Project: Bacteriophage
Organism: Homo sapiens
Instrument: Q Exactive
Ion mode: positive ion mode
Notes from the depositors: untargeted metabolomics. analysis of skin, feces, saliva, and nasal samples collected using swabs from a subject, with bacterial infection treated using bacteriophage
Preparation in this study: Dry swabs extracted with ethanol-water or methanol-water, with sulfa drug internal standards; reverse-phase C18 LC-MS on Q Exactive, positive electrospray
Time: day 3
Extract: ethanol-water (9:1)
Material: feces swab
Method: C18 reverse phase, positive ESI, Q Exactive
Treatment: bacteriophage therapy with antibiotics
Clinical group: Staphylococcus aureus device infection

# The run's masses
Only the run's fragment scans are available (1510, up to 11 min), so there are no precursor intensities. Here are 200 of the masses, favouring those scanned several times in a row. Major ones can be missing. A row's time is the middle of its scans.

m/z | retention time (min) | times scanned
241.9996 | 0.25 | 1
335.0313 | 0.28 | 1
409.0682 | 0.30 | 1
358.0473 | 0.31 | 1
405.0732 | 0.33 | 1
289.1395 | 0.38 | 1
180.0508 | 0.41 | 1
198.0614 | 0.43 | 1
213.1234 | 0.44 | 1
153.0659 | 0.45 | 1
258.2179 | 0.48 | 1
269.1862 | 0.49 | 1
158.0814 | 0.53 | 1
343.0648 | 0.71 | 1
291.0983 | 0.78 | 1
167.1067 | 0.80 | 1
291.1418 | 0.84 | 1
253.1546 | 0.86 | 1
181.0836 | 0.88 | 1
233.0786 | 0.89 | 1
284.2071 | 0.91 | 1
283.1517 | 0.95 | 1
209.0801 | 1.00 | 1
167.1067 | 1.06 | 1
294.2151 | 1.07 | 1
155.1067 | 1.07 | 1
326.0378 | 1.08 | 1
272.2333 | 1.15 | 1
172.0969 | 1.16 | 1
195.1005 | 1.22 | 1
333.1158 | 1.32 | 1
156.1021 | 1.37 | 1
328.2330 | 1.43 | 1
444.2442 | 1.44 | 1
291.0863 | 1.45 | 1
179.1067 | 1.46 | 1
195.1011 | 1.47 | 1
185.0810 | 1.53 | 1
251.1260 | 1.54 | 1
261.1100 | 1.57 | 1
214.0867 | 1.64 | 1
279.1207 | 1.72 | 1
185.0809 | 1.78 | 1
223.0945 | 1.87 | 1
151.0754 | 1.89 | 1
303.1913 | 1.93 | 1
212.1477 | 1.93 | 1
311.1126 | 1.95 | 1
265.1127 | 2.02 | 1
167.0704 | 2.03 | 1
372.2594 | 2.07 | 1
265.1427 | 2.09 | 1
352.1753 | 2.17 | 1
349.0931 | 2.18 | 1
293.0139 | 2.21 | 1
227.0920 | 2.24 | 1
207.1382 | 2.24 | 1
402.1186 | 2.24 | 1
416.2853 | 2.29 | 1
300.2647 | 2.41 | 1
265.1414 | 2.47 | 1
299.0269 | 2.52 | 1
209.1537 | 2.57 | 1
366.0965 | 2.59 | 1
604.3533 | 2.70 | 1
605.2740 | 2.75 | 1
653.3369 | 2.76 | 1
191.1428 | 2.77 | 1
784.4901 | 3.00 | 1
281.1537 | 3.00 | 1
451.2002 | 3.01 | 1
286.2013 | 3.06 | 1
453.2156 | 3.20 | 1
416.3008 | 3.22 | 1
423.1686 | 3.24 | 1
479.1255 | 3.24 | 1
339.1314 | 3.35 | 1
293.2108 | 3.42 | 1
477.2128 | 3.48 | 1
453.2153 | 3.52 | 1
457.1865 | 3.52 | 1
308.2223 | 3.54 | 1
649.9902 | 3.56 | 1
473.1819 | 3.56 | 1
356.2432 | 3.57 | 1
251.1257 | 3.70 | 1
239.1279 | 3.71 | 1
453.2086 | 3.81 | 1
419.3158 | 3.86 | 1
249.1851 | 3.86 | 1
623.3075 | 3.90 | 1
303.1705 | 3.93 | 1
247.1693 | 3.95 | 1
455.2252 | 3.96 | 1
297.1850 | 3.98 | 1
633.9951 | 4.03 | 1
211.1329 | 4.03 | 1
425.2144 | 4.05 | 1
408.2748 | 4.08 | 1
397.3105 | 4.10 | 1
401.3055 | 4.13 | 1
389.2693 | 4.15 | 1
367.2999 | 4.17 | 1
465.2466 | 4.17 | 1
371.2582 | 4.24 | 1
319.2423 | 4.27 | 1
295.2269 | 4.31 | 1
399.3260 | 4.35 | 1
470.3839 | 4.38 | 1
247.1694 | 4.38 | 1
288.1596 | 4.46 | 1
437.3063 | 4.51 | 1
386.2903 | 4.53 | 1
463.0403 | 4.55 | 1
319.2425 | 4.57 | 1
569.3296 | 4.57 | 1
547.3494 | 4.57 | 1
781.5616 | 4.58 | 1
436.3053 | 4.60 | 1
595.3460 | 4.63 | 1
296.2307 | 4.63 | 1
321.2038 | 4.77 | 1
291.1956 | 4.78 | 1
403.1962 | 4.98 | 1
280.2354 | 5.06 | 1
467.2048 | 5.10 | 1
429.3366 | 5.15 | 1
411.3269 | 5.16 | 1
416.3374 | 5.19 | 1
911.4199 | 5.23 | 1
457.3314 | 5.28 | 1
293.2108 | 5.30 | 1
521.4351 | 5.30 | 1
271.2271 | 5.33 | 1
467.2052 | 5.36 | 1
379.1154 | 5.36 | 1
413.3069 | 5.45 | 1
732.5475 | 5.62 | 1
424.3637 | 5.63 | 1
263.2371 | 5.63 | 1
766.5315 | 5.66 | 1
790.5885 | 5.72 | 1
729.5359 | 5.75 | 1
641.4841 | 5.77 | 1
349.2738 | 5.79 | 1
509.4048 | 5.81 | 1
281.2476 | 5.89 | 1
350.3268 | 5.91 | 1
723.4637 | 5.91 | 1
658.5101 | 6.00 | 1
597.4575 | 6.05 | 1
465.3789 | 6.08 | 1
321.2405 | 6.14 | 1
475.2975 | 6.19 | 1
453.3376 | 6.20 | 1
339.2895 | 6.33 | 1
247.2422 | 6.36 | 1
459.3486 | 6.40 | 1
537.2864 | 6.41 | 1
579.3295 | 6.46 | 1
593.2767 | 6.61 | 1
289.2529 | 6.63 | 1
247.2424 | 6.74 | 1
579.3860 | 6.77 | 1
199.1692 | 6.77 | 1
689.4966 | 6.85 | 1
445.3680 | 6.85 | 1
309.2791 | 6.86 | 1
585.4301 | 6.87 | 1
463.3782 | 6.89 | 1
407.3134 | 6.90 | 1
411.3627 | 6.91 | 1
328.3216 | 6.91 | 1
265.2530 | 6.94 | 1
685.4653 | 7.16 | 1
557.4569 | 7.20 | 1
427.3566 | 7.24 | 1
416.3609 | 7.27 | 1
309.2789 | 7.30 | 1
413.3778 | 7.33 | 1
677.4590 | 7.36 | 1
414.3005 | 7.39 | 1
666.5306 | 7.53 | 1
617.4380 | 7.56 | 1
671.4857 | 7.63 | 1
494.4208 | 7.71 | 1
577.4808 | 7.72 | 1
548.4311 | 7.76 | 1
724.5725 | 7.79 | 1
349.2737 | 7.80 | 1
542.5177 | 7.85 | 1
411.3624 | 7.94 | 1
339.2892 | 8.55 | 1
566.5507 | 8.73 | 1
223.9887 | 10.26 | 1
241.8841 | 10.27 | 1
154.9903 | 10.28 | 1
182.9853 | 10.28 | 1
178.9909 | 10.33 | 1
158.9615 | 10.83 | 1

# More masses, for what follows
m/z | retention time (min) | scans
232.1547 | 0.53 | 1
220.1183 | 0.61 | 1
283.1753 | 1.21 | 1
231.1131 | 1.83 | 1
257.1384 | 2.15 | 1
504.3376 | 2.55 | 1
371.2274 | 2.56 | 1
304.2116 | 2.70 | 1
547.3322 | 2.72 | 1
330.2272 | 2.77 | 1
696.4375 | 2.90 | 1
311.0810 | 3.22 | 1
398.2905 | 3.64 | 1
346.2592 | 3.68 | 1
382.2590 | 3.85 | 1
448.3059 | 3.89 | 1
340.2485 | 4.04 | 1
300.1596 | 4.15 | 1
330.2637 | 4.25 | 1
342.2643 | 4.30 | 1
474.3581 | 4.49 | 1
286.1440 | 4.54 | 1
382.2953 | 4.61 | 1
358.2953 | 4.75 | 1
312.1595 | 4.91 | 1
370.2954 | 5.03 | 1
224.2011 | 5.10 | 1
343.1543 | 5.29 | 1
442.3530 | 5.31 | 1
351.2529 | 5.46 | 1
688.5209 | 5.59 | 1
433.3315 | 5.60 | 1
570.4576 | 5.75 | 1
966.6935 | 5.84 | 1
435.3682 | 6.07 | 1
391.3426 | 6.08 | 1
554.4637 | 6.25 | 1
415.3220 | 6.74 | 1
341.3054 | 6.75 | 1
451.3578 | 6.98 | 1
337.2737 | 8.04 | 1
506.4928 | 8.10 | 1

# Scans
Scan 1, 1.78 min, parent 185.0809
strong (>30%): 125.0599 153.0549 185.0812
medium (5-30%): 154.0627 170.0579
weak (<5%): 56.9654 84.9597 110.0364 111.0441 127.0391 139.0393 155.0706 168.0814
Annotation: [M+H]+, C9H12O4, COc1cc(O)cc(OC)c1OC, 3,4,5-Trimethoxyphenol [level 2]. Class: Benzenoids > Phenols.
Peak assignments:
  111.0441 = C6H7O2+ (C3H6O2 lost)
  125.0599 = C7H9O2+ (C2H4O2 lost)
  127.0391 = C6H7O3+ (C3H6O lost)
  139.0393 = C7H7O3+ (C2H6O lost)
  153.0549 = C8H9O3+ (CH4O lost)
  154.0627 = C8H10O3+•
  155.0706 = C8H11O3+ (CH2O lost)
  185.0812 = precursor

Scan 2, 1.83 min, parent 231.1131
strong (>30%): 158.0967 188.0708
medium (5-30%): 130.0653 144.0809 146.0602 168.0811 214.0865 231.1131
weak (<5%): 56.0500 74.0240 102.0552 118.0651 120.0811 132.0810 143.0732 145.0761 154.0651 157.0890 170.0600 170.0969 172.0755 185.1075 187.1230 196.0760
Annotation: [M+H]+, C13H14N2O2, CC1NC(C(=O)O)Cc2c1[nH]c1ccccc21, Tetrahydroharman-3-carboxylic acid [level 2]. (Alkaloids and derivatives / Harmala alkaloids).
Peak assignments:
  56.0500 = C3H6N+
  74.0240 = C2H4NO2+
  102.0552 = C4H8NO2+
  118.0651 = C8H8N+
  130.0653 = C9H8N+ indolylmethyl (quinolinium)
  132.0810 = C9H10N+ (C4H5NO2 lost)
  144.0809 = C10H10N+ (C3H5NO2 lost)
  146.0602 = C9H8NO+ (C4H7NO lost)
  154.0651 = C11H8N+ (C2H7NO2 lost)
  158.0967 = C11H12N+ (C2H3NO2 lost)
  168.0811 = C12H10N+ (CH5NO2 lost)
  170.0600 = C11H8NO+ (C2H7NO lost)
  170.0969 = C12H12N+ (CH3NO2 lost)
  172.0755 = C11H10NO+ (C2H5NO lost)
  185.1075 = C12H13N2+ (CH2O2 lost)
  187.1230 = C12H15N2+ (CO2 lost)
  188.0708 = C11H10NO2+ (C2H5N lost)
  196.0760 = C13H10NO+ (H2O + NH3 lost)
  214.0865 = C13H12NO2+ (NH3 lost)
  231.1131 = precursor

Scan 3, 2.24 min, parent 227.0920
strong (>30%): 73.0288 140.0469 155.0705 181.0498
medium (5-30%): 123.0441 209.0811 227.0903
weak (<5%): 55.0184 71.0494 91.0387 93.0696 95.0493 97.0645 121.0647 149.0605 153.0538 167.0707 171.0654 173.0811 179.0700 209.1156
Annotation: Likely COc1cc(C(=O)CCO)cc(OC)c1O (C11H14O5, [M+H]+). Class: Organooxygen compounds.
Ranked candidates for C11H14O5 [M+H]+:
  COc1cc(C(=O)CCO)cc(OC)c1O 0.73
  other 0.27
Peak assignments:
  73.0288 = C3H5O2+
  123.0441 = C7H7O2+
  140.0469 = C7H8O3+•
  155.0705 = C8H11O3+ (C3H4O2 lost)
  181.0498 = C9H9O4+ (C2H6O lost)
  209.0811 = C11H13O4+ (H2O lost)
  227.0903 = precursor

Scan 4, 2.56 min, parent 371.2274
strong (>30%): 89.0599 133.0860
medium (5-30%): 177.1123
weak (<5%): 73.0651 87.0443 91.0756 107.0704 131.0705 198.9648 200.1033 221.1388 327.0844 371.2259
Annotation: C16H34O9, seen as [M+H]+; assigned to Octaethylene glycol, OCCOCCOCCOCCOCCOCCOCCOCCO. Class: Organooxygen compounds.
Ranked candidates for C16H34O9 [M+H]+:
  Octaethylene glycol, OCCOCCOCCOCCOCCOCCOCCOCCO 0.92
  other 0.08
Peak assignments:
  89.0599 = C4H9O2+
  133.0860 = C6H13O3+
  177.1123 = C8H17O4+
  371.2259 = precursor

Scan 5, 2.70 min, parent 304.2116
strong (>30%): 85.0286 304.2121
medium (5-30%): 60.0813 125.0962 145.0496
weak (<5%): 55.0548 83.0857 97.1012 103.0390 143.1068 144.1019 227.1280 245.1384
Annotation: Lipid: CAR 8:0;O (C15H29NO5, [M+H]+). Only the carbons, unsaturation and extra oxygens of the chain are known.
Peak assignments:
  60.0813 = C3H10N+
  85.0286 = C4H5O2+
  97.1012 = C7H13+
  103.0390 = C4H7O3+
  125.0962 = C8H13O+
  145.0496 = C6H9O4+
  227.1280 = C12H19O4+
  245.1384 = C12H21O5+ (C3H9N lost)
  304.2121 = precursor

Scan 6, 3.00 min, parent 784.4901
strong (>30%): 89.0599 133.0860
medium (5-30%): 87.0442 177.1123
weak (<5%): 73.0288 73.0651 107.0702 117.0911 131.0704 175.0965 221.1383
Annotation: Likely HO-PEG17-OH, OCCOCCOCCOCCOCCOCCOCCOCCOCCOCCOCCOCCOCCOCCOCCOCCOCCO (C34H70O18, [M+NH4]+).
Ranked candidates for C34H70O18 [M+NH4]+:
  HO-PEG17-OH, OCCOCCOCCOCCOCCOCCOCCOCCOCCOCCOCCOCCOCCOCCOCCOCCOCCO 0.87
  other 0.13
Peak assignments:
  87.0442 = C4H7O2+
  89.0599 = C4H9O2+
  131.0704 = C6H11O3+
  133.0860 = C6H13O3+
  177.1123 = C8H17O4+

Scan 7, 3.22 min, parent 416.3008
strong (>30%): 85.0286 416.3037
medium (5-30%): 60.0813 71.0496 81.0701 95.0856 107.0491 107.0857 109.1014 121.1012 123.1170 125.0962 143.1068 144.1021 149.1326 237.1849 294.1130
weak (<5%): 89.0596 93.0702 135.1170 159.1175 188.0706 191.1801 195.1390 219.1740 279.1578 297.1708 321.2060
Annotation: Fragments are those of a acylcarnitine. Mass fits CAR 15:1;O2, C22H41NO6, as [M+H]+. The places of the oxygens and of any double bond are not determined.
Peak assignments:
  60.0813 = C3H10N+
  71.0496 = C4H7O+
  81.0701 = C6H9+
  85.0286 = C4H5O2+
  93.0702 = C7H9+
  95.0856 = C7H11+
  107.0491 = C7H7O+
  107.0857 = C8H11+
  109.1014 = C8H13+
  121.1012 = C9H13+
  123.1170 = C9H15+
  125.0962 = C8H13O+
  135.1170 = C10H15+
  143.1068 = C8H15O2+
  144.1021 = C7H14NO2+
  149.1326 = C11H17+
  159.1175 = C12H15+
  188.0706 = C11H10NO2+
  191.1801 = C14H23+
  195.1390 = C12H19O2+
  219.1740 = C15H23O+
  237.1849 = C15H25O2+
  321.2060 = C19H29O4+
  416.3037 = precursor

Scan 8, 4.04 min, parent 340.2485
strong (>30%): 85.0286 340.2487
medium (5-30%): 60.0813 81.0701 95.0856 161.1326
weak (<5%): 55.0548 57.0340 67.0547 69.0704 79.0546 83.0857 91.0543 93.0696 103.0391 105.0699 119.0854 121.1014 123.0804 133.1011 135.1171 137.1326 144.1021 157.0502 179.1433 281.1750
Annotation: CAR 12:2, C19H33NO4, [M+H]+; acylcarnitine by its class-specific fragments.
Peak assignments:
  60.0813 = C3H10N+
  81.0701 = C6H9+
  85.0286 = C4H5O2+
  95.0856 = C7H11+
  135.1171 = C10H15+
  137.1326 = C10H17+
  161.1326 = C12H17+
  179.1433 = C12H19O+
  340.2487 = precursor

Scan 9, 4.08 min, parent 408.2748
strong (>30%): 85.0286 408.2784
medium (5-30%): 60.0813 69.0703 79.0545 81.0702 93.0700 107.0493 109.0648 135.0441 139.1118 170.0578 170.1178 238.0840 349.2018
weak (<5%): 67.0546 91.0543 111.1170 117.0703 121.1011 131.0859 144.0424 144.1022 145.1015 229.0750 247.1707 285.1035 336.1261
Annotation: Lipid: CAR 16:4;O (C23H37NO5, [M+H]+). Only the carbons, unsaturation and extra oxygens of the chain are known.
Peak assignments:
  60.0813 = C3H10N+
  69.0703 = C5H9+
  79.0545 = C6H7+
  81.0702 = C6H9+
  85.0286 = C4H5O2+
  93.0700 = C7H9+
  107.0493 = C7H7O+
  109.0648 = C7H9O+
  121.1011 = C9H13+
  135.0441 = C8H7O2+
  139.1118 = C9H15O+
  144.1022 = C7H14NO2+
  170.1178 = C9H16NO2+
  238.0840 = C12H14O5+•
  349.2018 = C20H29O5+ (C3H9N lost)
  408.2784 = precursor

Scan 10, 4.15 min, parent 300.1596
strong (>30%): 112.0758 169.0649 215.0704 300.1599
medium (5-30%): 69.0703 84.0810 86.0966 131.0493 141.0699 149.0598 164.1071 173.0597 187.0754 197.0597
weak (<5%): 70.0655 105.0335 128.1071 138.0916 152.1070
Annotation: [M+H]+ of C18H21NO3; best candidate, uncertain: O=C(C=CC=CC=Cc1ccc(O)c(O)c1)N1CCCCC1.
Ranked candidates for C18H21NO3 [M+H]+:
  O=C(C=CC=CC=Cc1ccc(O)c(O)c1)N1CCCCC1 0.55
  other 0.45
Peak assignments:
  69.0703 = C5H9+
  84.0810 = C5H10N+
  86.0966 = C5H12N+
  112.0758 = C6H10NO+
  131.0493 = C9H7O+
  141.0699 = C11H9+
  149.0598 = C9H9O2+
  164.1071 = C10H14NO+
  169.0649 = C12H9O+
  173.0597 = C11H9O2+
  187.0754 = C12H11O2+
  197.0597 = C13H9O2+
  215.0704 = C13H11O3+ (C5H11N lost)
  300.1599 = precursor

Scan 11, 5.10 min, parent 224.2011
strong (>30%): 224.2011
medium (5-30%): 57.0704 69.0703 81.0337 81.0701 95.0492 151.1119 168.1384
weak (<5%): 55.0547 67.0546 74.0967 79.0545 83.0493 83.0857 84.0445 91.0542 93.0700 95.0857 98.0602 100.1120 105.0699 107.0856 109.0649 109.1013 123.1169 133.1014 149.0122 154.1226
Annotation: C14H25NO, seen as [M+H]+. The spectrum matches Pellitorine, CCCCCC=CC=CC(=O)NCC(C)C (MSI level 2). Compound class: Lipids and lipid-like molecules > Fatty Acyls.
Peak assignments:
  55.0547 = C4H7+
  57.0704 = C4H9+
  67.0546 = C5H7+
  69.0703 = C5H9+
  74.0967 = C4H12N+
  79.0545 = C6H7+
  81.0337 = C5H5O+
  81.0701 = C6H9+
  83.0493 = C5H7O+
  83.0857 = C6H11+
  84.0445 = C4H6NO+
  93.0700 = C7H9+
  95.0492 = C6H7O+
  98.0602 = C5H8NO+
  109.0649 = C7H9O+
  109.1013 = C8H13+
  123.1169 = C9H15+
  151.1119 = C10H15O+ (C4H11N lost)
  154.1226 = C9H16NO+ (C5H10 lost)
  168.1384 = C10H18NO+ (C4H8 lost)
  224.2011 = precursor

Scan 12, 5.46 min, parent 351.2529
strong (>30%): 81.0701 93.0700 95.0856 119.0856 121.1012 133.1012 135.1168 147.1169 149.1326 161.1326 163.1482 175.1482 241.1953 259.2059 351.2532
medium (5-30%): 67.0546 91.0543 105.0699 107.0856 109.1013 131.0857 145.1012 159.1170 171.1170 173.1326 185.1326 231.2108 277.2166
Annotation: Probably MG 18:4, C21H34O4, as [M+H]+.
Peak assignments:
  67.0546 = C5H7+
  81.0701 = C6H9+
  91.0543 = C7H7+
  93.0700 = C7H9+
  95.0856 = C7H11+
  105.0699 = C8H9+
  107.0856 = C8H11+
  109.1013 = C8H13+
  119.0856 = C9H11+
  121.1012 = C9H13+
  131.0857 = C10H11+
  133.1012 = C10H13+
  135.1168 = C10H15+
  145.1012 = C11H13+
  147.1169 = C11H15+
  149.1326 = C11H17+
  159.1170 = C12H15+
  161.1326 = C12H17+
  163.1482 = C12H19+
  171.1170 = C13H15+
  173.1326 = C13H17+
  175.1482 = C13H19+
  185.1326 = C14H17+
  231.2108 = C17H27+
  241.1953 = C18H25+
  259.2059 = C18H27O+ (C3H8O3 lost)
  277.2166 = C18H29O2+ (C3H6O2 lost)
  351.2532 = precursor

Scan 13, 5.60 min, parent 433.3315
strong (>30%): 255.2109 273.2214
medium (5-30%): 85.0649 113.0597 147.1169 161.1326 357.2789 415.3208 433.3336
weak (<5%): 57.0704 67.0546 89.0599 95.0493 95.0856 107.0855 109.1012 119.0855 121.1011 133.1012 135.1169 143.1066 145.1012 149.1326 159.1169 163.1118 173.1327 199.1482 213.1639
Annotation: [M+H]+ of C27H44O4; a weak lead is Barbourgenin, CC1C2C(CC3C4CCC5CC(O)CCC5(C)C4CCC32C)OC12CCC(CO)CO2 or something close to it.
Ranked candidates for C27H44O4 [M+H]+:
  Barbourgenin, CC1C2C(CC3C4CCC5CC(O)CCC5(C)C4CCC32C)OC12CCC(CO)CO2 0.05
  CC1C2C(CC3C4CCC5CC(O)CCC5(C)C4CCC32C)OC12CCC(C)(O)CO2 0.05
  CC1COC2(OC3CC4C5CCC6CC(O)CCC6(C)C5CCC4(C)C3C2C)C(O)C1 0.04
  CC1COC(C2(O)OC3CC4C5CCC6CC(O)CCC6(C)C5CCC4(C)C3C2C)C1 0.03
  other 0.83
Peak assignments:
  85.0649 = C5H9O+
  113.0597 = C6H9O2+
  147.1169 = C11H15+
  159.1169 = C12H15+
  161.1326 = C12H17+
  255.2109 = C19H27+
  273.2214 = C19H29O+
  357.2789 = C24H37O2+ (C3H8O2 lost)
  415.3208 = C27H43O3+ (H2O lost)
  433.3336 = precursor

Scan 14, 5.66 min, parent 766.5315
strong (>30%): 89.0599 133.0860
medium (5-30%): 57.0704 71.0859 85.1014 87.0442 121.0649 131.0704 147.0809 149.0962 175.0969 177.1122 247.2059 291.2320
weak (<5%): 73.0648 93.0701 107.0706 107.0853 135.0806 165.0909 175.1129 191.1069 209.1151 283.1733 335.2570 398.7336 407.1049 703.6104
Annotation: [M+NH4]+ of C39H72O13; a weak lead is CCCCCCCCCc1ccc(OCCOCCOCCOCCOCCOCCOCCOCCOCCOCCOCCOCCO)cc1 or something close to it.
Ranked candidates for C39H72O13 [M+NH4]+:
  CCCCCCCCCc1ccc(OCCOCCOCCOCCOCCOCCOCCOCCOCCOCCOCCOCCO)cc1 0.34
  CCCCCCC(C)(C)c1ccc(OCCOCCOCCOCCOCCOCCOCCOCCOCCOCCOCCOCCO)cc1 0.10
  CCC(C)CCC(CC)c1ccc(OCCOCCOCCOCCOCCOCCOCCOCCOCCOCCOCCOCCO)cc1 0.06
  CCCCC(CCCC)c1ccc(OCCOCCOCCOCCOCCOCCOCCOCCOCCOCCOCCOCCO)cc1 0.03
  other 0.47
Peak assignments:
  57.0704 = C4H9+
  71.0859 = C5H11+
  85.1014 = C6H13+
  87.0442 = C4H7O2+
  89.0599 = C4H9O2+
  121.0649 = C8H9O+
  131.0704 = C6H11O3+
  133.0860 = C6H13O3+
  147.0809 = C10H11O+
  149.0962 = C10H13O+
  165.0909 = C10H13O2+
  175.0969 = C8H15O4+
  177.1122 = C8H17O4+
  191.1069 = C12H15O2+
  247.2059 = C17H27O+
  291.2320 = C19H31O2+

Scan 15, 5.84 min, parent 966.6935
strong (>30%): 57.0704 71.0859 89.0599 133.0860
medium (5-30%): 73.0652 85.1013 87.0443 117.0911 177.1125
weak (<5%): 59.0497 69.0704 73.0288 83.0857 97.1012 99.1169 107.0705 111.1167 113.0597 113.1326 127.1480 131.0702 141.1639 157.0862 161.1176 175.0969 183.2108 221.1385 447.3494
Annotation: [M+NH4]+ of C47H96O18; a weak lead is CCCCCCCCCCCCCOCCOCCOCCOCCOCCOCCOCCOCCOCCOCCOCCOCCOCCOCCOCCOCCOCCO or something close to it.
Ranked candidates for C47H96O18 [M+NH4]+:
  CCCCCCCCCCCCCOCCOCCOCCOCCOCCOCCOCCOCCOCCOCCOCCOCCOCCOCCOCCOCCOCCO 0.28
  CC(C)CCCCCCCCCCOCCOCCOCCOCCOCCOCCOCCOCCOCCOCCOCCOCCOCCOCCOCCOCCOCCO 0.15
  other 0.57
Peak assignments:
  57.0704 = C4H9+
  69.0704 = C5H9+
  71.0859 = C5H11+
  73.0652 = C4H9O+
  85.1013 = C6H13+
  87.0443 = C4H7O2+
  89.0599 = C4H9O2+
  99.1169 = C7H15+
  117.0911 = C6H13O2+
  131.0702 = C6H11O3+
  133.0860 = C6H13O3+
  177.1125 = C8H17O4+

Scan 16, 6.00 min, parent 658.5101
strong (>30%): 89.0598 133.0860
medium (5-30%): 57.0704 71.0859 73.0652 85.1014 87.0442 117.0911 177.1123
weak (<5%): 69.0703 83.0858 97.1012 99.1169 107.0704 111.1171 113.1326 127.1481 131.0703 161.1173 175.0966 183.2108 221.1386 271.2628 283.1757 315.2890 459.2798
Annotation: [M+NH4]+ of C33H68O11; a weak lead is C13-Alcohol-10-ethoxylate, CCCCCCCCCCCCCOCCOCCOCCOCCOCCOCCOCCOCCOCCOCCO or something close to it. Class: Organooxygen compounds.
Ranked candidates for C33H68O11 [M+NH4]+:
  C13-Alcohol-10-ethoxylate, CCCCCCCCCCCCCOCCOCCOCCOCCOCCOCCOCCOCCOCCOCCO 0.38
  CC(C)CCCCCCCCCCOCCOCCOCCOCCOCCOCCOCCOCCOCCOCCO 0.04
  other 0.58
Peak assignments:
  57.0704 = C4H9+
  71.0859 = C5H11+
  73.0652 = C4H9O+
  85.1014 = C6H13+
  87.0442 = C4H7O2+
  89.0598 = C4H9O2+
  117.0911 = C6H13O2+
  133.0860 = C6H13O3+
  177.1123 = C8H17O4+

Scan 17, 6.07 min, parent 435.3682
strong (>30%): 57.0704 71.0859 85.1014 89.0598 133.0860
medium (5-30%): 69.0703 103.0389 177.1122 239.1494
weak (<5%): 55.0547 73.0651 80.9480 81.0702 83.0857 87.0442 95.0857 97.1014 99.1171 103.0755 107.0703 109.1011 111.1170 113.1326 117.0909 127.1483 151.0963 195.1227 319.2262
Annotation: [M+H]+ of C24H50O6; a weak lead is CCCCCCCCCCCCCCOCCOCCOCCOCCOCCO or something close to it. Class: Organooxygen compounds.
Peak assignments:
  57.0704 = C4H9+
  69.0703 = C5H9+
  71.0859 = C5H11+
  83.0857 = C6H11+
  85.1014 = C6H13+
  87.0442 = C4H7O2+
  103.0389 = C4H7O3+
  151.0963 = C6H15O4+
  239.1494 = C10H23O6+

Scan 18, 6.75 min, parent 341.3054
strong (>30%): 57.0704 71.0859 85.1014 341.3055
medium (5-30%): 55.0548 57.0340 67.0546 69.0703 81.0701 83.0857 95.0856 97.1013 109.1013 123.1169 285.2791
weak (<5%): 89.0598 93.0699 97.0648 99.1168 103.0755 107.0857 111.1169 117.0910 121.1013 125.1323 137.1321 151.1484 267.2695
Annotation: Probably MG 18:0, C21H42O4, as [M+H-H2O]+.
Peak assignments:
  55.0548 = C4H7+
  57.0340 = C3H5O+
  57.0704 = C4H9+
  67.0546 = C5H7+
  69.0703 = C5H9+
  71.0859 = C5H11+
  81.0701 = C6H9+
  83.0857 = C6H11+
  85.1014 = C6H13+
  95.0856 = C7H11+
  97.1013 = C7H13+
  103.0755 = C5H11O2+
  109.1013 = C8H13+
  111.1169 = C8H15+
  123.1169 = C9H15+
  137.1321 = C10H17+
  285.2791 = C18H37O2+ (C3H4O lost)
  341.3055 = precursor

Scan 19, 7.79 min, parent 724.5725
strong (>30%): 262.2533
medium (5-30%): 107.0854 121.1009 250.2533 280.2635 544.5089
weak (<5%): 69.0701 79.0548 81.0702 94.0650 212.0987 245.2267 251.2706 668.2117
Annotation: A weak lead: HexCer 36:3;O2, C42H77NO8, [M+H]+.
Peak assignments:
  107.0854 = C8H11+
  121.1009 = C9H13+
  245.2267 = C18H29+
  250.2533 = C17H32N+
  262.2533 = C18H32N+
  280.2635 = C18H34NO+
  544.5089 = C36H66NO2+

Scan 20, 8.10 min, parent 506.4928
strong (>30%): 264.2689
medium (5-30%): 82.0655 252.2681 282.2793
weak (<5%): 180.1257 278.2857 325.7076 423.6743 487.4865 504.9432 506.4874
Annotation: [M+H-H2O]+ of Cer 18:1;O2/15:0, C33H65NO3 (rule-based lipid annotation).
Peak assignments:
  82.0655 = C5H8N+
  252.2681 = C17H34N+
  264.2689 = C18H34N+
  282.2793 = C18H36NO+

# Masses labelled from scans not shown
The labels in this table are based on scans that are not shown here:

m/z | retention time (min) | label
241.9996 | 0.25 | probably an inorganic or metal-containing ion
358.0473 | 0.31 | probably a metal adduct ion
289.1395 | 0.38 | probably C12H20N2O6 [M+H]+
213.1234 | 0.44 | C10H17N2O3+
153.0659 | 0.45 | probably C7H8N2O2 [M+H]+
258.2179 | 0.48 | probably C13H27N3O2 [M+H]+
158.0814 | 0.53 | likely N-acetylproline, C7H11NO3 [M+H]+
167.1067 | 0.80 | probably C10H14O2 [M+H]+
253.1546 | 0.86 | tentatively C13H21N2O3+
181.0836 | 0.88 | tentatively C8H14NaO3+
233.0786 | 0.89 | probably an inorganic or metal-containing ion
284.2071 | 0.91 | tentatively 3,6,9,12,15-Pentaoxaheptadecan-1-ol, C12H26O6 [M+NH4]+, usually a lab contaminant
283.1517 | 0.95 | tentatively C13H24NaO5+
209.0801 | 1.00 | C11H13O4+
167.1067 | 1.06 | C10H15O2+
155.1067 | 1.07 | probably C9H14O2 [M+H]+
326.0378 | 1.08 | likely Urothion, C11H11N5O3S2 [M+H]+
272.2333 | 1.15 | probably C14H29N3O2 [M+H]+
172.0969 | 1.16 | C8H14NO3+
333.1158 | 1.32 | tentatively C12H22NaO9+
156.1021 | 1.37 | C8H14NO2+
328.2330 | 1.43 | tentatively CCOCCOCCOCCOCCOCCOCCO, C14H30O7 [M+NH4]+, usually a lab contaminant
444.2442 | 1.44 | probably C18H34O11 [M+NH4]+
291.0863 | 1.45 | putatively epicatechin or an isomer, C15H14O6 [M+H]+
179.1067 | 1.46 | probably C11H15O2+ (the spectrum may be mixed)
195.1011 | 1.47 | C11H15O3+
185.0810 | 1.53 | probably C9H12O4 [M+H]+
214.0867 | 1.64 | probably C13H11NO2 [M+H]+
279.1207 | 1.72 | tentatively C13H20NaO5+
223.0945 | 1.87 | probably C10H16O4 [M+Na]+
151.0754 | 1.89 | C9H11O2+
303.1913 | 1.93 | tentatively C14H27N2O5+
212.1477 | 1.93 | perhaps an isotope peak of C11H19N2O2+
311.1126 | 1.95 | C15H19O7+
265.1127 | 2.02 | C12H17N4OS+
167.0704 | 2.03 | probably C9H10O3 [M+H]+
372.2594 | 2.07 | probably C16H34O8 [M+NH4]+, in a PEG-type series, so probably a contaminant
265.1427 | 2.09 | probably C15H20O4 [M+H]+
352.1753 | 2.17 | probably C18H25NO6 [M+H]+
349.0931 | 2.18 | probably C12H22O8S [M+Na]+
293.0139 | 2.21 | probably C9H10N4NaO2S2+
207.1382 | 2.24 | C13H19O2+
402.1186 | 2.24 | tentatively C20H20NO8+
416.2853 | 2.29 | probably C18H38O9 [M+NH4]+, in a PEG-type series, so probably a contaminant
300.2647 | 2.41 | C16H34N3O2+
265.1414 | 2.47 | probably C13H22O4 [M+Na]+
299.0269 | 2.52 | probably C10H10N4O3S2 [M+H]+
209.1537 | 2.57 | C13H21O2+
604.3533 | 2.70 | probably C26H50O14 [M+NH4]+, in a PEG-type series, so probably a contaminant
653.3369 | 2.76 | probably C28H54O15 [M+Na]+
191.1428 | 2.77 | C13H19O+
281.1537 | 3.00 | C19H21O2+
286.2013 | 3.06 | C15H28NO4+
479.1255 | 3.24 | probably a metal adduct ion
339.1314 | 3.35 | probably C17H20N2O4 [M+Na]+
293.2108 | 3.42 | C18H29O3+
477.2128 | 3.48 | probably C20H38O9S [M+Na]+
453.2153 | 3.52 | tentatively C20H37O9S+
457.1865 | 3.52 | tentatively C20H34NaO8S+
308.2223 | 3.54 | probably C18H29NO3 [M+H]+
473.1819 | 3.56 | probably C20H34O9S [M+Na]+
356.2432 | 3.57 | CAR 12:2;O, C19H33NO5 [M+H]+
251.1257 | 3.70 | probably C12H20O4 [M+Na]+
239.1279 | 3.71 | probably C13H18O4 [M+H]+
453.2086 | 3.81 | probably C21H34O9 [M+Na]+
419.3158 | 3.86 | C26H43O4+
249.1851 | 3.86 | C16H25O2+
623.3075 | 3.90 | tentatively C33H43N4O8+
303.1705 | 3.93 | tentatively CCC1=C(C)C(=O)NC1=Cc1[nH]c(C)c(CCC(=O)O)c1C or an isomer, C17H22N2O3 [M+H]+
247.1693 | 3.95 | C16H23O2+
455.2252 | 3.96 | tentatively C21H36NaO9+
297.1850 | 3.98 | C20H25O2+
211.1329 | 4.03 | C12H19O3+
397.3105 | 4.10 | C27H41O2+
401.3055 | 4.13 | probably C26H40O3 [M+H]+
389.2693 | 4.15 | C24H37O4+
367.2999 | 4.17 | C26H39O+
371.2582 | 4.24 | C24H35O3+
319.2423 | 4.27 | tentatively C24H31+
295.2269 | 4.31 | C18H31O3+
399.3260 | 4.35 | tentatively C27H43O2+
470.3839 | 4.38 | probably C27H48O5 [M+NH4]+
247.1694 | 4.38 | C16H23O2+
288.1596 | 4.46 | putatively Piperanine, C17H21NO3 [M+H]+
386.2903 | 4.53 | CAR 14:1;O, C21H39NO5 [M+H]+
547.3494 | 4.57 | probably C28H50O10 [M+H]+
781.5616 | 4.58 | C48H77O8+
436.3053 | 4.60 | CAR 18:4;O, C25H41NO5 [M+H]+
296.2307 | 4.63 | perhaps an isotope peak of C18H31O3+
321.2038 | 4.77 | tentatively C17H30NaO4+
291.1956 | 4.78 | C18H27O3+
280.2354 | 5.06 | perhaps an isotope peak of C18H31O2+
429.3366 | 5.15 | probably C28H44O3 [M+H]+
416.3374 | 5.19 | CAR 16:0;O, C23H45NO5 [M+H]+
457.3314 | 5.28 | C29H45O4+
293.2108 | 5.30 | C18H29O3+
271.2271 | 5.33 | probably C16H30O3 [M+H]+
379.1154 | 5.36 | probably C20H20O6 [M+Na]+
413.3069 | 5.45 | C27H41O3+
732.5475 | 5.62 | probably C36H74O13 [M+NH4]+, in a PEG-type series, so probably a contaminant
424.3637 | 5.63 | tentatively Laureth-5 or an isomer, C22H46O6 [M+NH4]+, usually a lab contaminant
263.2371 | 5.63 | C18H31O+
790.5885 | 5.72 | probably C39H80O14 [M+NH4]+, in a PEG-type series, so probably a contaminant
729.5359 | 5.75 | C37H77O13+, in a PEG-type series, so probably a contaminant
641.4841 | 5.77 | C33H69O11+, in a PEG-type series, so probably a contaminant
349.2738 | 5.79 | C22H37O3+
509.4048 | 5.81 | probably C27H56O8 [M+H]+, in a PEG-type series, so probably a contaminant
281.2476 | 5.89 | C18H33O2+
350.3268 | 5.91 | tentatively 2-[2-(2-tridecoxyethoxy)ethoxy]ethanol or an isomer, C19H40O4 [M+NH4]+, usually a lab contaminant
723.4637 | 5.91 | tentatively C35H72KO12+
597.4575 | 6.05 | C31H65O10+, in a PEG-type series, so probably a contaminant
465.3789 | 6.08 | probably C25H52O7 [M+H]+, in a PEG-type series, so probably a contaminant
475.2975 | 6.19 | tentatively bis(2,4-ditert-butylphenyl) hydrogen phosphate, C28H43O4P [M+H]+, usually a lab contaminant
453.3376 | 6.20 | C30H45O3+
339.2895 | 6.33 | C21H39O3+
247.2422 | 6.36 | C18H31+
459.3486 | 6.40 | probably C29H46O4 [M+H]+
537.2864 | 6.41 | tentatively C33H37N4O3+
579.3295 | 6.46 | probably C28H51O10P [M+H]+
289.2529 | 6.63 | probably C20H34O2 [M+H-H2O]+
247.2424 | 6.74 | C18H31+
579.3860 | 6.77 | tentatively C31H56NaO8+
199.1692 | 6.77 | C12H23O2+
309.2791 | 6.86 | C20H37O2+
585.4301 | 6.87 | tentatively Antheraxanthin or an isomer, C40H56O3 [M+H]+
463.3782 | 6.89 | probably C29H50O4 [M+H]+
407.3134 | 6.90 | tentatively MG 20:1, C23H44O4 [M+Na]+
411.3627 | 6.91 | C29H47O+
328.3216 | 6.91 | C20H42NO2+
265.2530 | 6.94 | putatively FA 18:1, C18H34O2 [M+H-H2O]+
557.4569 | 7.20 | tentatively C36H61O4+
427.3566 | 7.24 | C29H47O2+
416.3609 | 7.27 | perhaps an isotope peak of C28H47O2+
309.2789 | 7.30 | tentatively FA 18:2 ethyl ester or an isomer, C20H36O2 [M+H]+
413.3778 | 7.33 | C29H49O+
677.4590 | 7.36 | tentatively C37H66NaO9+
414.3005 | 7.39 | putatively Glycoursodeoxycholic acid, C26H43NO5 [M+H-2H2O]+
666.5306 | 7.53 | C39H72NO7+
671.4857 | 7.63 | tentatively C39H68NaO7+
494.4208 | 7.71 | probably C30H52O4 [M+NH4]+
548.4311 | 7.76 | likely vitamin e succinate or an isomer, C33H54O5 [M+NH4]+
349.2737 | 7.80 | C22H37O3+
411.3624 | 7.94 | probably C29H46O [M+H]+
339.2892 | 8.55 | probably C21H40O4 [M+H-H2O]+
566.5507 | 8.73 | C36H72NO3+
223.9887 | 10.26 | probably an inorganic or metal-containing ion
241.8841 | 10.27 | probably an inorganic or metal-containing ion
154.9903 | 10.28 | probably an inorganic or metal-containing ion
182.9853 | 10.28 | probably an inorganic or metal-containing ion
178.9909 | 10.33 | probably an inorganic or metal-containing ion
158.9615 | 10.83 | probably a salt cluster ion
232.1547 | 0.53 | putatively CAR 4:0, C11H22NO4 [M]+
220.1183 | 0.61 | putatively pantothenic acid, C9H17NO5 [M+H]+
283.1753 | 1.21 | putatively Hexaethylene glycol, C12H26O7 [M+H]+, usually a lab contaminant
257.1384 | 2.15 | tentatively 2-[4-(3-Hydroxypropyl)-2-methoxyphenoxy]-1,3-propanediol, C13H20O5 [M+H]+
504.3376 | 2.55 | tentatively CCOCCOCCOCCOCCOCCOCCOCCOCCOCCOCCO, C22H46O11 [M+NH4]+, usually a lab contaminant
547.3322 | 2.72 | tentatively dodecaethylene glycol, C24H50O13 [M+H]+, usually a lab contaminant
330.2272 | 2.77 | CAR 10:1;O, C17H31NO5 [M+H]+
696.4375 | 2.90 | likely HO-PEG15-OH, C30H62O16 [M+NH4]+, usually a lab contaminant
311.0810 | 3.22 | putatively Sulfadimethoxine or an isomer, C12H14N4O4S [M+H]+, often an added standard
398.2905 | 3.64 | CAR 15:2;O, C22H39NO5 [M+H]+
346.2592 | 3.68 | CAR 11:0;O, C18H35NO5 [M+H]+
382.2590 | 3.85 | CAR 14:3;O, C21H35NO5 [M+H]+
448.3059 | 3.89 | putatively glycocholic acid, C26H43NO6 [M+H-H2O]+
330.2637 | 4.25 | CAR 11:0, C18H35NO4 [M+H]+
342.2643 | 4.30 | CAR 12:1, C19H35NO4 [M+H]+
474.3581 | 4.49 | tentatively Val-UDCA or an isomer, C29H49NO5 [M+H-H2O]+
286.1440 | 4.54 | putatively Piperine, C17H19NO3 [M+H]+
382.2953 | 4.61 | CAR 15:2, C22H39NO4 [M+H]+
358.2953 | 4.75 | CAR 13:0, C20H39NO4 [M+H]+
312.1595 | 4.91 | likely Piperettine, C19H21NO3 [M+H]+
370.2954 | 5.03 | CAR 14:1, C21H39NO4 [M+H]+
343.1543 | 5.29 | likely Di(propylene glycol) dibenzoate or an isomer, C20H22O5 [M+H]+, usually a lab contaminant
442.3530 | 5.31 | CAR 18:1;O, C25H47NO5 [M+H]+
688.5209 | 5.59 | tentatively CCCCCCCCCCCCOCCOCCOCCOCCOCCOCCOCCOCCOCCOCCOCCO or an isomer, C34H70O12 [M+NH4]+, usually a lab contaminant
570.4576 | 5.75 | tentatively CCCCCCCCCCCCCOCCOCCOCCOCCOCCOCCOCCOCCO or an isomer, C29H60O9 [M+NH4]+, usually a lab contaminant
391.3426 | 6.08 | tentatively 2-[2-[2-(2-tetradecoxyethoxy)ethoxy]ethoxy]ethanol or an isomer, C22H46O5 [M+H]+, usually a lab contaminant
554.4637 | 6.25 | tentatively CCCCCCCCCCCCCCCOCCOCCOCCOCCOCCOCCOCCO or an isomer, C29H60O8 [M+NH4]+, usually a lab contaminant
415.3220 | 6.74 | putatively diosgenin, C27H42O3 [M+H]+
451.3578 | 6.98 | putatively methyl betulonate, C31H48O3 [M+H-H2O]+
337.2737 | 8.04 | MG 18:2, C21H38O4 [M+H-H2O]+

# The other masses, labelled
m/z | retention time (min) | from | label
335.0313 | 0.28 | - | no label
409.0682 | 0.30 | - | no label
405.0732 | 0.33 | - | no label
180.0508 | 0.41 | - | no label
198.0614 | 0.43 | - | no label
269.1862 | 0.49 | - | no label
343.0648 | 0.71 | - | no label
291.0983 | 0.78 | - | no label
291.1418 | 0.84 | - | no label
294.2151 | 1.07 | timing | probably [M+Na]+ of the molecule that gives 272.2333 (C14H29N3O2)
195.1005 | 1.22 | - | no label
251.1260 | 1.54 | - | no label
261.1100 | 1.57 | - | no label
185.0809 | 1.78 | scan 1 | putatively 3,4,5-Trimethoxyphenol, C9H12O4 [M+H]+
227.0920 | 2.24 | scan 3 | likely COc1cc(C(=O)CCO)cc(OC)c1O, C11H14O5 [M+H]+
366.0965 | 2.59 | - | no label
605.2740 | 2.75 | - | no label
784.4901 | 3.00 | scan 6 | likely HO-PEG17-OH, C34H70O18 [M+NH4]+, usually a lab contaminant
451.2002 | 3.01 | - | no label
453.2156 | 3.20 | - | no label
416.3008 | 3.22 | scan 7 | CAR 15:1;O2, C22H41NO6 [M+H]+
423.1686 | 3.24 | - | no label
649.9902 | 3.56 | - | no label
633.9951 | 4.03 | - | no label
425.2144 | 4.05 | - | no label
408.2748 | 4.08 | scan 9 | CAR 16:4;O, C23H37NO5 [M+H]+
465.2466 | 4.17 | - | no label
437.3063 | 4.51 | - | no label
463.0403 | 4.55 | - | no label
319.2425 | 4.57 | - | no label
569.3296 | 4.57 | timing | probably [M+Na]+ of the molecule that gives 547.3494 (C28H50O10)
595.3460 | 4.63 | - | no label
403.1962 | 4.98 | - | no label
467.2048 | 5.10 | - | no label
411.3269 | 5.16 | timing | probably [M+H-H2O]+ of the molecule that gives 429.3366 (C28H44O3)
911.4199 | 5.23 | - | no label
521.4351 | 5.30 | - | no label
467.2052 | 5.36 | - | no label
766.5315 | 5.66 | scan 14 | tentatively CCCCCCCCCc1ccc(OCCOCCOCCOCCOCCOCCOCCOCCOCCOCCOCCOCCO)cc1 or an isomer, C39H72O13 [M+NH4]+, usually a lab contaminant
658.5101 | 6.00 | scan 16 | tentatively C13-Alcohol-10-ethoxylate or an isomer, C33H68O11 [M+NH4]+, usually a lab contaminant
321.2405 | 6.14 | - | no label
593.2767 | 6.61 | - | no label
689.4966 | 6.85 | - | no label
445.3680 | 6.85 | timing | probably [M+H-H2O]+ of the molecule that gives 463.3782 (C29H50O4)
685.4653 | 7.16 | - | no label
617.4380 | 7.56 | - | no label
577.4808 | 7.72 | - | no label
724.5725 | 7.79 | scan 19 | tentatively HexCer 36:3;O2, C42H77NO8 [M+H]+
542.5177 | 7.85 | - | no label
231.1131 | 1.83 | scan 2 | putatively Tetrahydroharman-3-carboxylic acid, C13H14N2O2 [M+H]+
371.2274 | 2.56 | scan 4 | Octaethylene glycol, C16H34O9 [M+H]+, usually a lab contaminant
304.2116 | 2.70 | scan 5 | CAR 8:0;O, C15H29NO5 [M+H]+
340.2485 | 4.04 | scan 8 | CAR 12:2, C19H33NO4 [M+H]+
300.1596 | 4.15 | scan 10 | tentatively O=C(C=CC=CC=Cc1ccc(O)c(O)c1)N1CCCCC1, C18H21NO3 [M+H]+
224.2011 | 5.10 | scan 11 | putatively Pellitorine, C14H25NO [M+H]+
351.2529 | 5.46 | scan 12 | likely MG 18:4, C21H34O4 [M+H]+
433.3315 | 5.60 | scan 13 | tentatively Barbourgenin or an isomer, C27H44O4 [M+H]+
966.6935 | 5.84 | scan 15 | tentatively CCCCCCCCCCCCCOCCOCCOCCOCCOCCOCCOCCOCCOCCOCCOCCOCCOCCOCCOCCOCCOCCO or an isomer, C47H96O18 [M+NH4]+, usually a lab contaminant
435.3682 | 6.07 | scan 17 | tentatively CCCCCCCCCCCCCCOCCOCCOCCOCCOCCO or an isomer, C24H50O6 [M+H]+, usually a lab contaminant
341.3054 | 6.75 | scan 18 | likely MG 18:0, C21H42O4 [M+H-H2O]+
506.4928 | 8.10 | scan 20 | Cer 18:1;O2/15:0, C33H65NO3 [M+H-H2O]+

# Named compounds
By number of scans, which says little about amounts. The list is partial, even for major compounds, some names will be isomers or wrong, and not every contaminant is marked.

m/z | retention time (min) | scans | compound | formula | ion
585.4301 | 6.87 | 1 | tentatively Antheraxanthin or an isomer | C40H56O3 | [M+H]+
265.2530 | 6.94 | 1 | putatively FA 18:1 | C18H34O2 | [M+H-H2O]+
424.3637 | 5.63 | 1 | tentatively Laureth-5 or an isomer, usually a lab contaminant | C22H46O6 | [M+NH4]+
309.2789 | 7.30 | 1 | tentatively FA 18:2 ethyl ester or an isomer | C20H36O2 | [M+H]+
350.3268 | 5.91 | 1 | tentatively 2-[2-(2-tridecoxyethoxy)ethoxy]ethanol or an isomer, usually a lab contaminant | C19H40O4 | [M+NH4]+
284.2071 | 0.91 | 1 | tentatively 3,6,9,12,15-Pentaoxaheptadecan-1-ol, usually a lab contaminant | C12H26O6 | [M+NH4]+
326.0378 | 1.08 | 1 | likely Urothion | C11H11N5O3S2 | [M+H]+
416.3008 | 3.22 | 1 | CAR 15:1;O2 | C22H41NO6 | [M+H]+
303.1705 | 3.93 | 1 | tentatively CCC1=C(C)C(=O)NC1=Cc1[nH]c(C)c(CCC(=O)O)c1C or an isomer | C17H22N2O3 | [M+H]+
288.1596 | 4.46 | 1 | putatively Piperanine | C17H21NO3 | [M+H]+
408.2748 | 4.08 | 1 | CAR 16:4;O | C23H37NO5 | [M+H]+
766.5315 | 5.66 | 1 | tentatively CCCCCCCCCc1ccc(OCCOCCOCCOCCOCCOCCOCCOCCOCCOCCOCCOCCO)cc1 or an isomer, usually a lab contaminant | C39H72O13 | [M+NH4]+
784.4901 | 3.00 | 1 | likely HO-PEG17-OH, usually a lab contaminant | C34H70O18 | [M+NH4]+
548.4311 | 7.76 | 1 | likely vitamin e succinate or an isomer | C33H54O5 | [M+NH4]+
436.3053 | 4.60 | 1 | CAR 18:4;O | C25H41NO5 | [M+H]+
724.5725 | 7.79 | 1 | tentatively HexCer 36:3;O2 | C42H77NO8 | [M+H]+
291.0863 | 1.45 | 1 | putatively epicatechin or an isomer | C15H14O6 | [M+H]+
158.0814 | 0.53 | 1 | likely N-acetylproline | C7H11NO3 | [M+H]+
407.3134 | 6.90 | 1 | tentatively MG 20:1 | C23H44O4 | [M+Na]+
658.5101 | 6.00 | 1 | tentatively C13-Alcohol-10-ethoxylate or an isomer, usually a lab contaminant | C33H68O11 | [M+NH4]+
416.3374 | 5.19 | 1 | CAR 16:0;O | C23H45NO5 | [M+H]+
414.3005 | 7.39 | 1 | putatively Glycoursodeoxycholic acid | C26H43NO5 | [M+H-2H2O]+
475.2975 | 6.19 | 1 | tentatively bis(2,4-ditert-butylphenyl) hydrogen phosphate, usually a lab contaminant | C28H43O4P | [M+H]+
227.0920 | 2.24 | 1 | likely COc1cc(C(=O)CCO)cc(OC)c1O | C11H14O5 | [M+H]+
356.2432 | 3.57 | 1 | CAR 12:2;O | C19H33NO5 | [M+H]+
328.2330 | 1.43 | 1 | tentatively CCOCCOCCOCCOCCOCCOCCO, usually a lab contaminant | C14H30O7 | [M+NH4]+
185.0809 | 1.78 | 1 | putatively 3,4,5-Trimethoxyphenol | C9H12O4 | [M+H]+
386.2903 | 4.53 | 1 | CAR 14:1;O | C21H39NO5 | [M+H]+
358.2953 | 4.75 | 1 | CAR 13:0 | C20H39NO4 | [M+H]+
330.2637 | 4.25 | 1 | CAR 11:0 | C18H35NO4 | [M+H]+
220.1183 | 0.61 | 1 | putatively pantothenic acid | C9H17NO5 | [M+H]+
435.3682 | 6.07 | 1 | tentatively CCCCCCCCCCCCCCOCCOCCOCCOCCOCCO or an isomer, usually a lab contaminant | C24H50O6 | [M+H]+
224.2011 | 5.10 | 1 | putatively Pellitorine | C14H25NO | [M+H]+
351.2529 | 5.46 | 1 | likely MG 18:4 | C21H34O4 | [M+H]+
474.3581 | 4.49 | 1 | tentatively Val-UDCA or an isomer | C29H49NO5 | [M+H-H2O]+
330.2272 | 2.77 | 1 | CAR 10:1;O | C17H31NO5 | [M+H]+
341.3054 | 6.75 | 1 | likely MG 18:0 | C21H42O4 | [M+H-H2O]+
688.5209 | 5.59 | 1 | tentatively CCCCCCCCCCCCOCCOCCOCCOCCOCCOCCOCCOCCOCCOCCOCCO or an isomer, usually a lab contaminant | C34H70O12 | [M+NH4]+
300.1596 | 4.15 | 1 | tentatively O=C(C=CC=CC=Cc1ccc(O)c(O)c1)N1CCCCC1 | C18H21NO3 | [M+H]+
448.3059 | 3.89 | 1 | putatively glycocholic acid | C26H43NO6 | [M+H-H2O]+
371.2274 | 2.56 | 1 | Octaethylene glycol, usually a lab contaminant | C16H34O9 | [M+H]+
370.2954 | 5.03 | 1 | CAR 14:1 | C21H39NO4 | [M+H]+
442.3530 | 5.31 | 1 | CAR 18:1;O | C25H47NO5 | [M+H]+
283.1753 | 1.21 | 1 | putatively Hexaethylene glycol, usually a lab contaminant | C12H26O7 | [M+H]+
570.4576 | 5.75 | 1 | tentatively CCCCCCCCCCCCCOCCOCCOCCOCCOCCOCCOCCOCCO or an isomer, usually a lab contaminant | C29H60O9 | [M+NH4]+
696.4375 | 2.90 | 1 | likely HO-PEG15-OH, usually a lab contaminant | C30H62O16 | [M+NH4]+
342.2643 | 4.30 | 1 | CAR 12:1 | C19H35NO4 | [M+H]+
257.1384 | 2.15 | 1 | tentatively 2-[4-(3-Hydroxypropyl)-2-methoxyphenoxy]-1,3-propanediol | C13H20O5 | [M+H]+
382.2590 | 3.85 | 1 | CAR 14:3;O | C21H35NO5 | [M+H]+
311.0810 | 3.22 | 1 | putatively Sulfadimethoxine or an isomer, often an added standard | C12H14N4O4S | [M+H]+
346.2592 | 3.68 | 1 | CAR 11:0;O | C18H35NO5 | [M+H]+
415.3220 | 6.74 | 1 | putatively diosgenin | C27H42O3 | [M+H]+
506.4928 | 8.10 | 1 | Cer 18:1;O2/15:0 | C33H65NO3 | [M+H-H2O]+
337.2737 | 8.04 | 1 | MG 18:2 | C21H38O4 | [M+H-H2O]+
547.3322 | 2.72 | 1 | tentatively dodecaethylene glycol, usually a lab contaminant | C24H50O13 | [M+H]+
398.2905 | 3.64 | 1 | CAR 15:2;O | C22H39NO5 | [M+H]+
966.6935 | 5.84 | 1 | tentatively CCCCCCCCCCCCCOCCOCCOCCOCCOCCOCCOCCOCCOCCOCCOCCOCCOCCOCCOCCOCCOCCO or an isomer, usually a lab contaminant | C47H96O18 | [M+NH4]+
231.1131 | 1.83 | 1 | putatively Tetrahydroharman-3-carboxylic acid | C13H14N2O2 | [M+H]+
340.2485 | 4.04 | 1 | CAR 12:2 | C19H33NO4 | [M+H]+
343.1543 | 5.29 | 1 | likely Di(propylene glycol) dibenzoate or an isomer, usually a lab contaminant | C20H22O5 | [M+H]+
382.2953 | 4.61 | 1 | CAR 15:2 | C22H39NO4 | [M+H]+
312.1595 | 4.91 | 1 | likely Piperettine | C19H21NO3 | [M+H]+
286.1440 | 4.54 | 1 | putatively Piperine | C17H19NO3 | [M+H]+
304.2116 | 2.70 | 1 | CAR 8:0;O | C15H29NO5 | [M+H]+
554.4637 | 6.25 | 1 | tentatively CCCCCCCCCCCCCCCOCCOCCOCCOCCOCCOCCOCCO or an isomer, usually a lab contaminant | C29H60O8 | [M+NH4]+
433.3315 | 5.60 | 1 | tentatively Barbourgenin or an isomer | C27H44O4 | [M+H]+
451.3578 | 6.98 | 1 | putatively methyl betulonate | C31H48O3 | [M+H-H2O]+
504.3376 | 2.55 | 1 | tentatively CCOCCOCCOCCOCCOCCOCCOCCOCCOCCOCCO, usually a lab contaminant | C22H46O11 | [M+NH4]+
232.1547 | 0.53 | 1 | putatively CAR 4:0 | C11H22NO4 | [M]+
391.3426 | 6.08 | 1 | tentatively 2-[2-[2-(2-tetradecoxyethoxy)ethoxy]ethoxy]ethanol or an isomer, usually a lab contaminant | C22H46O5 | [M+H]+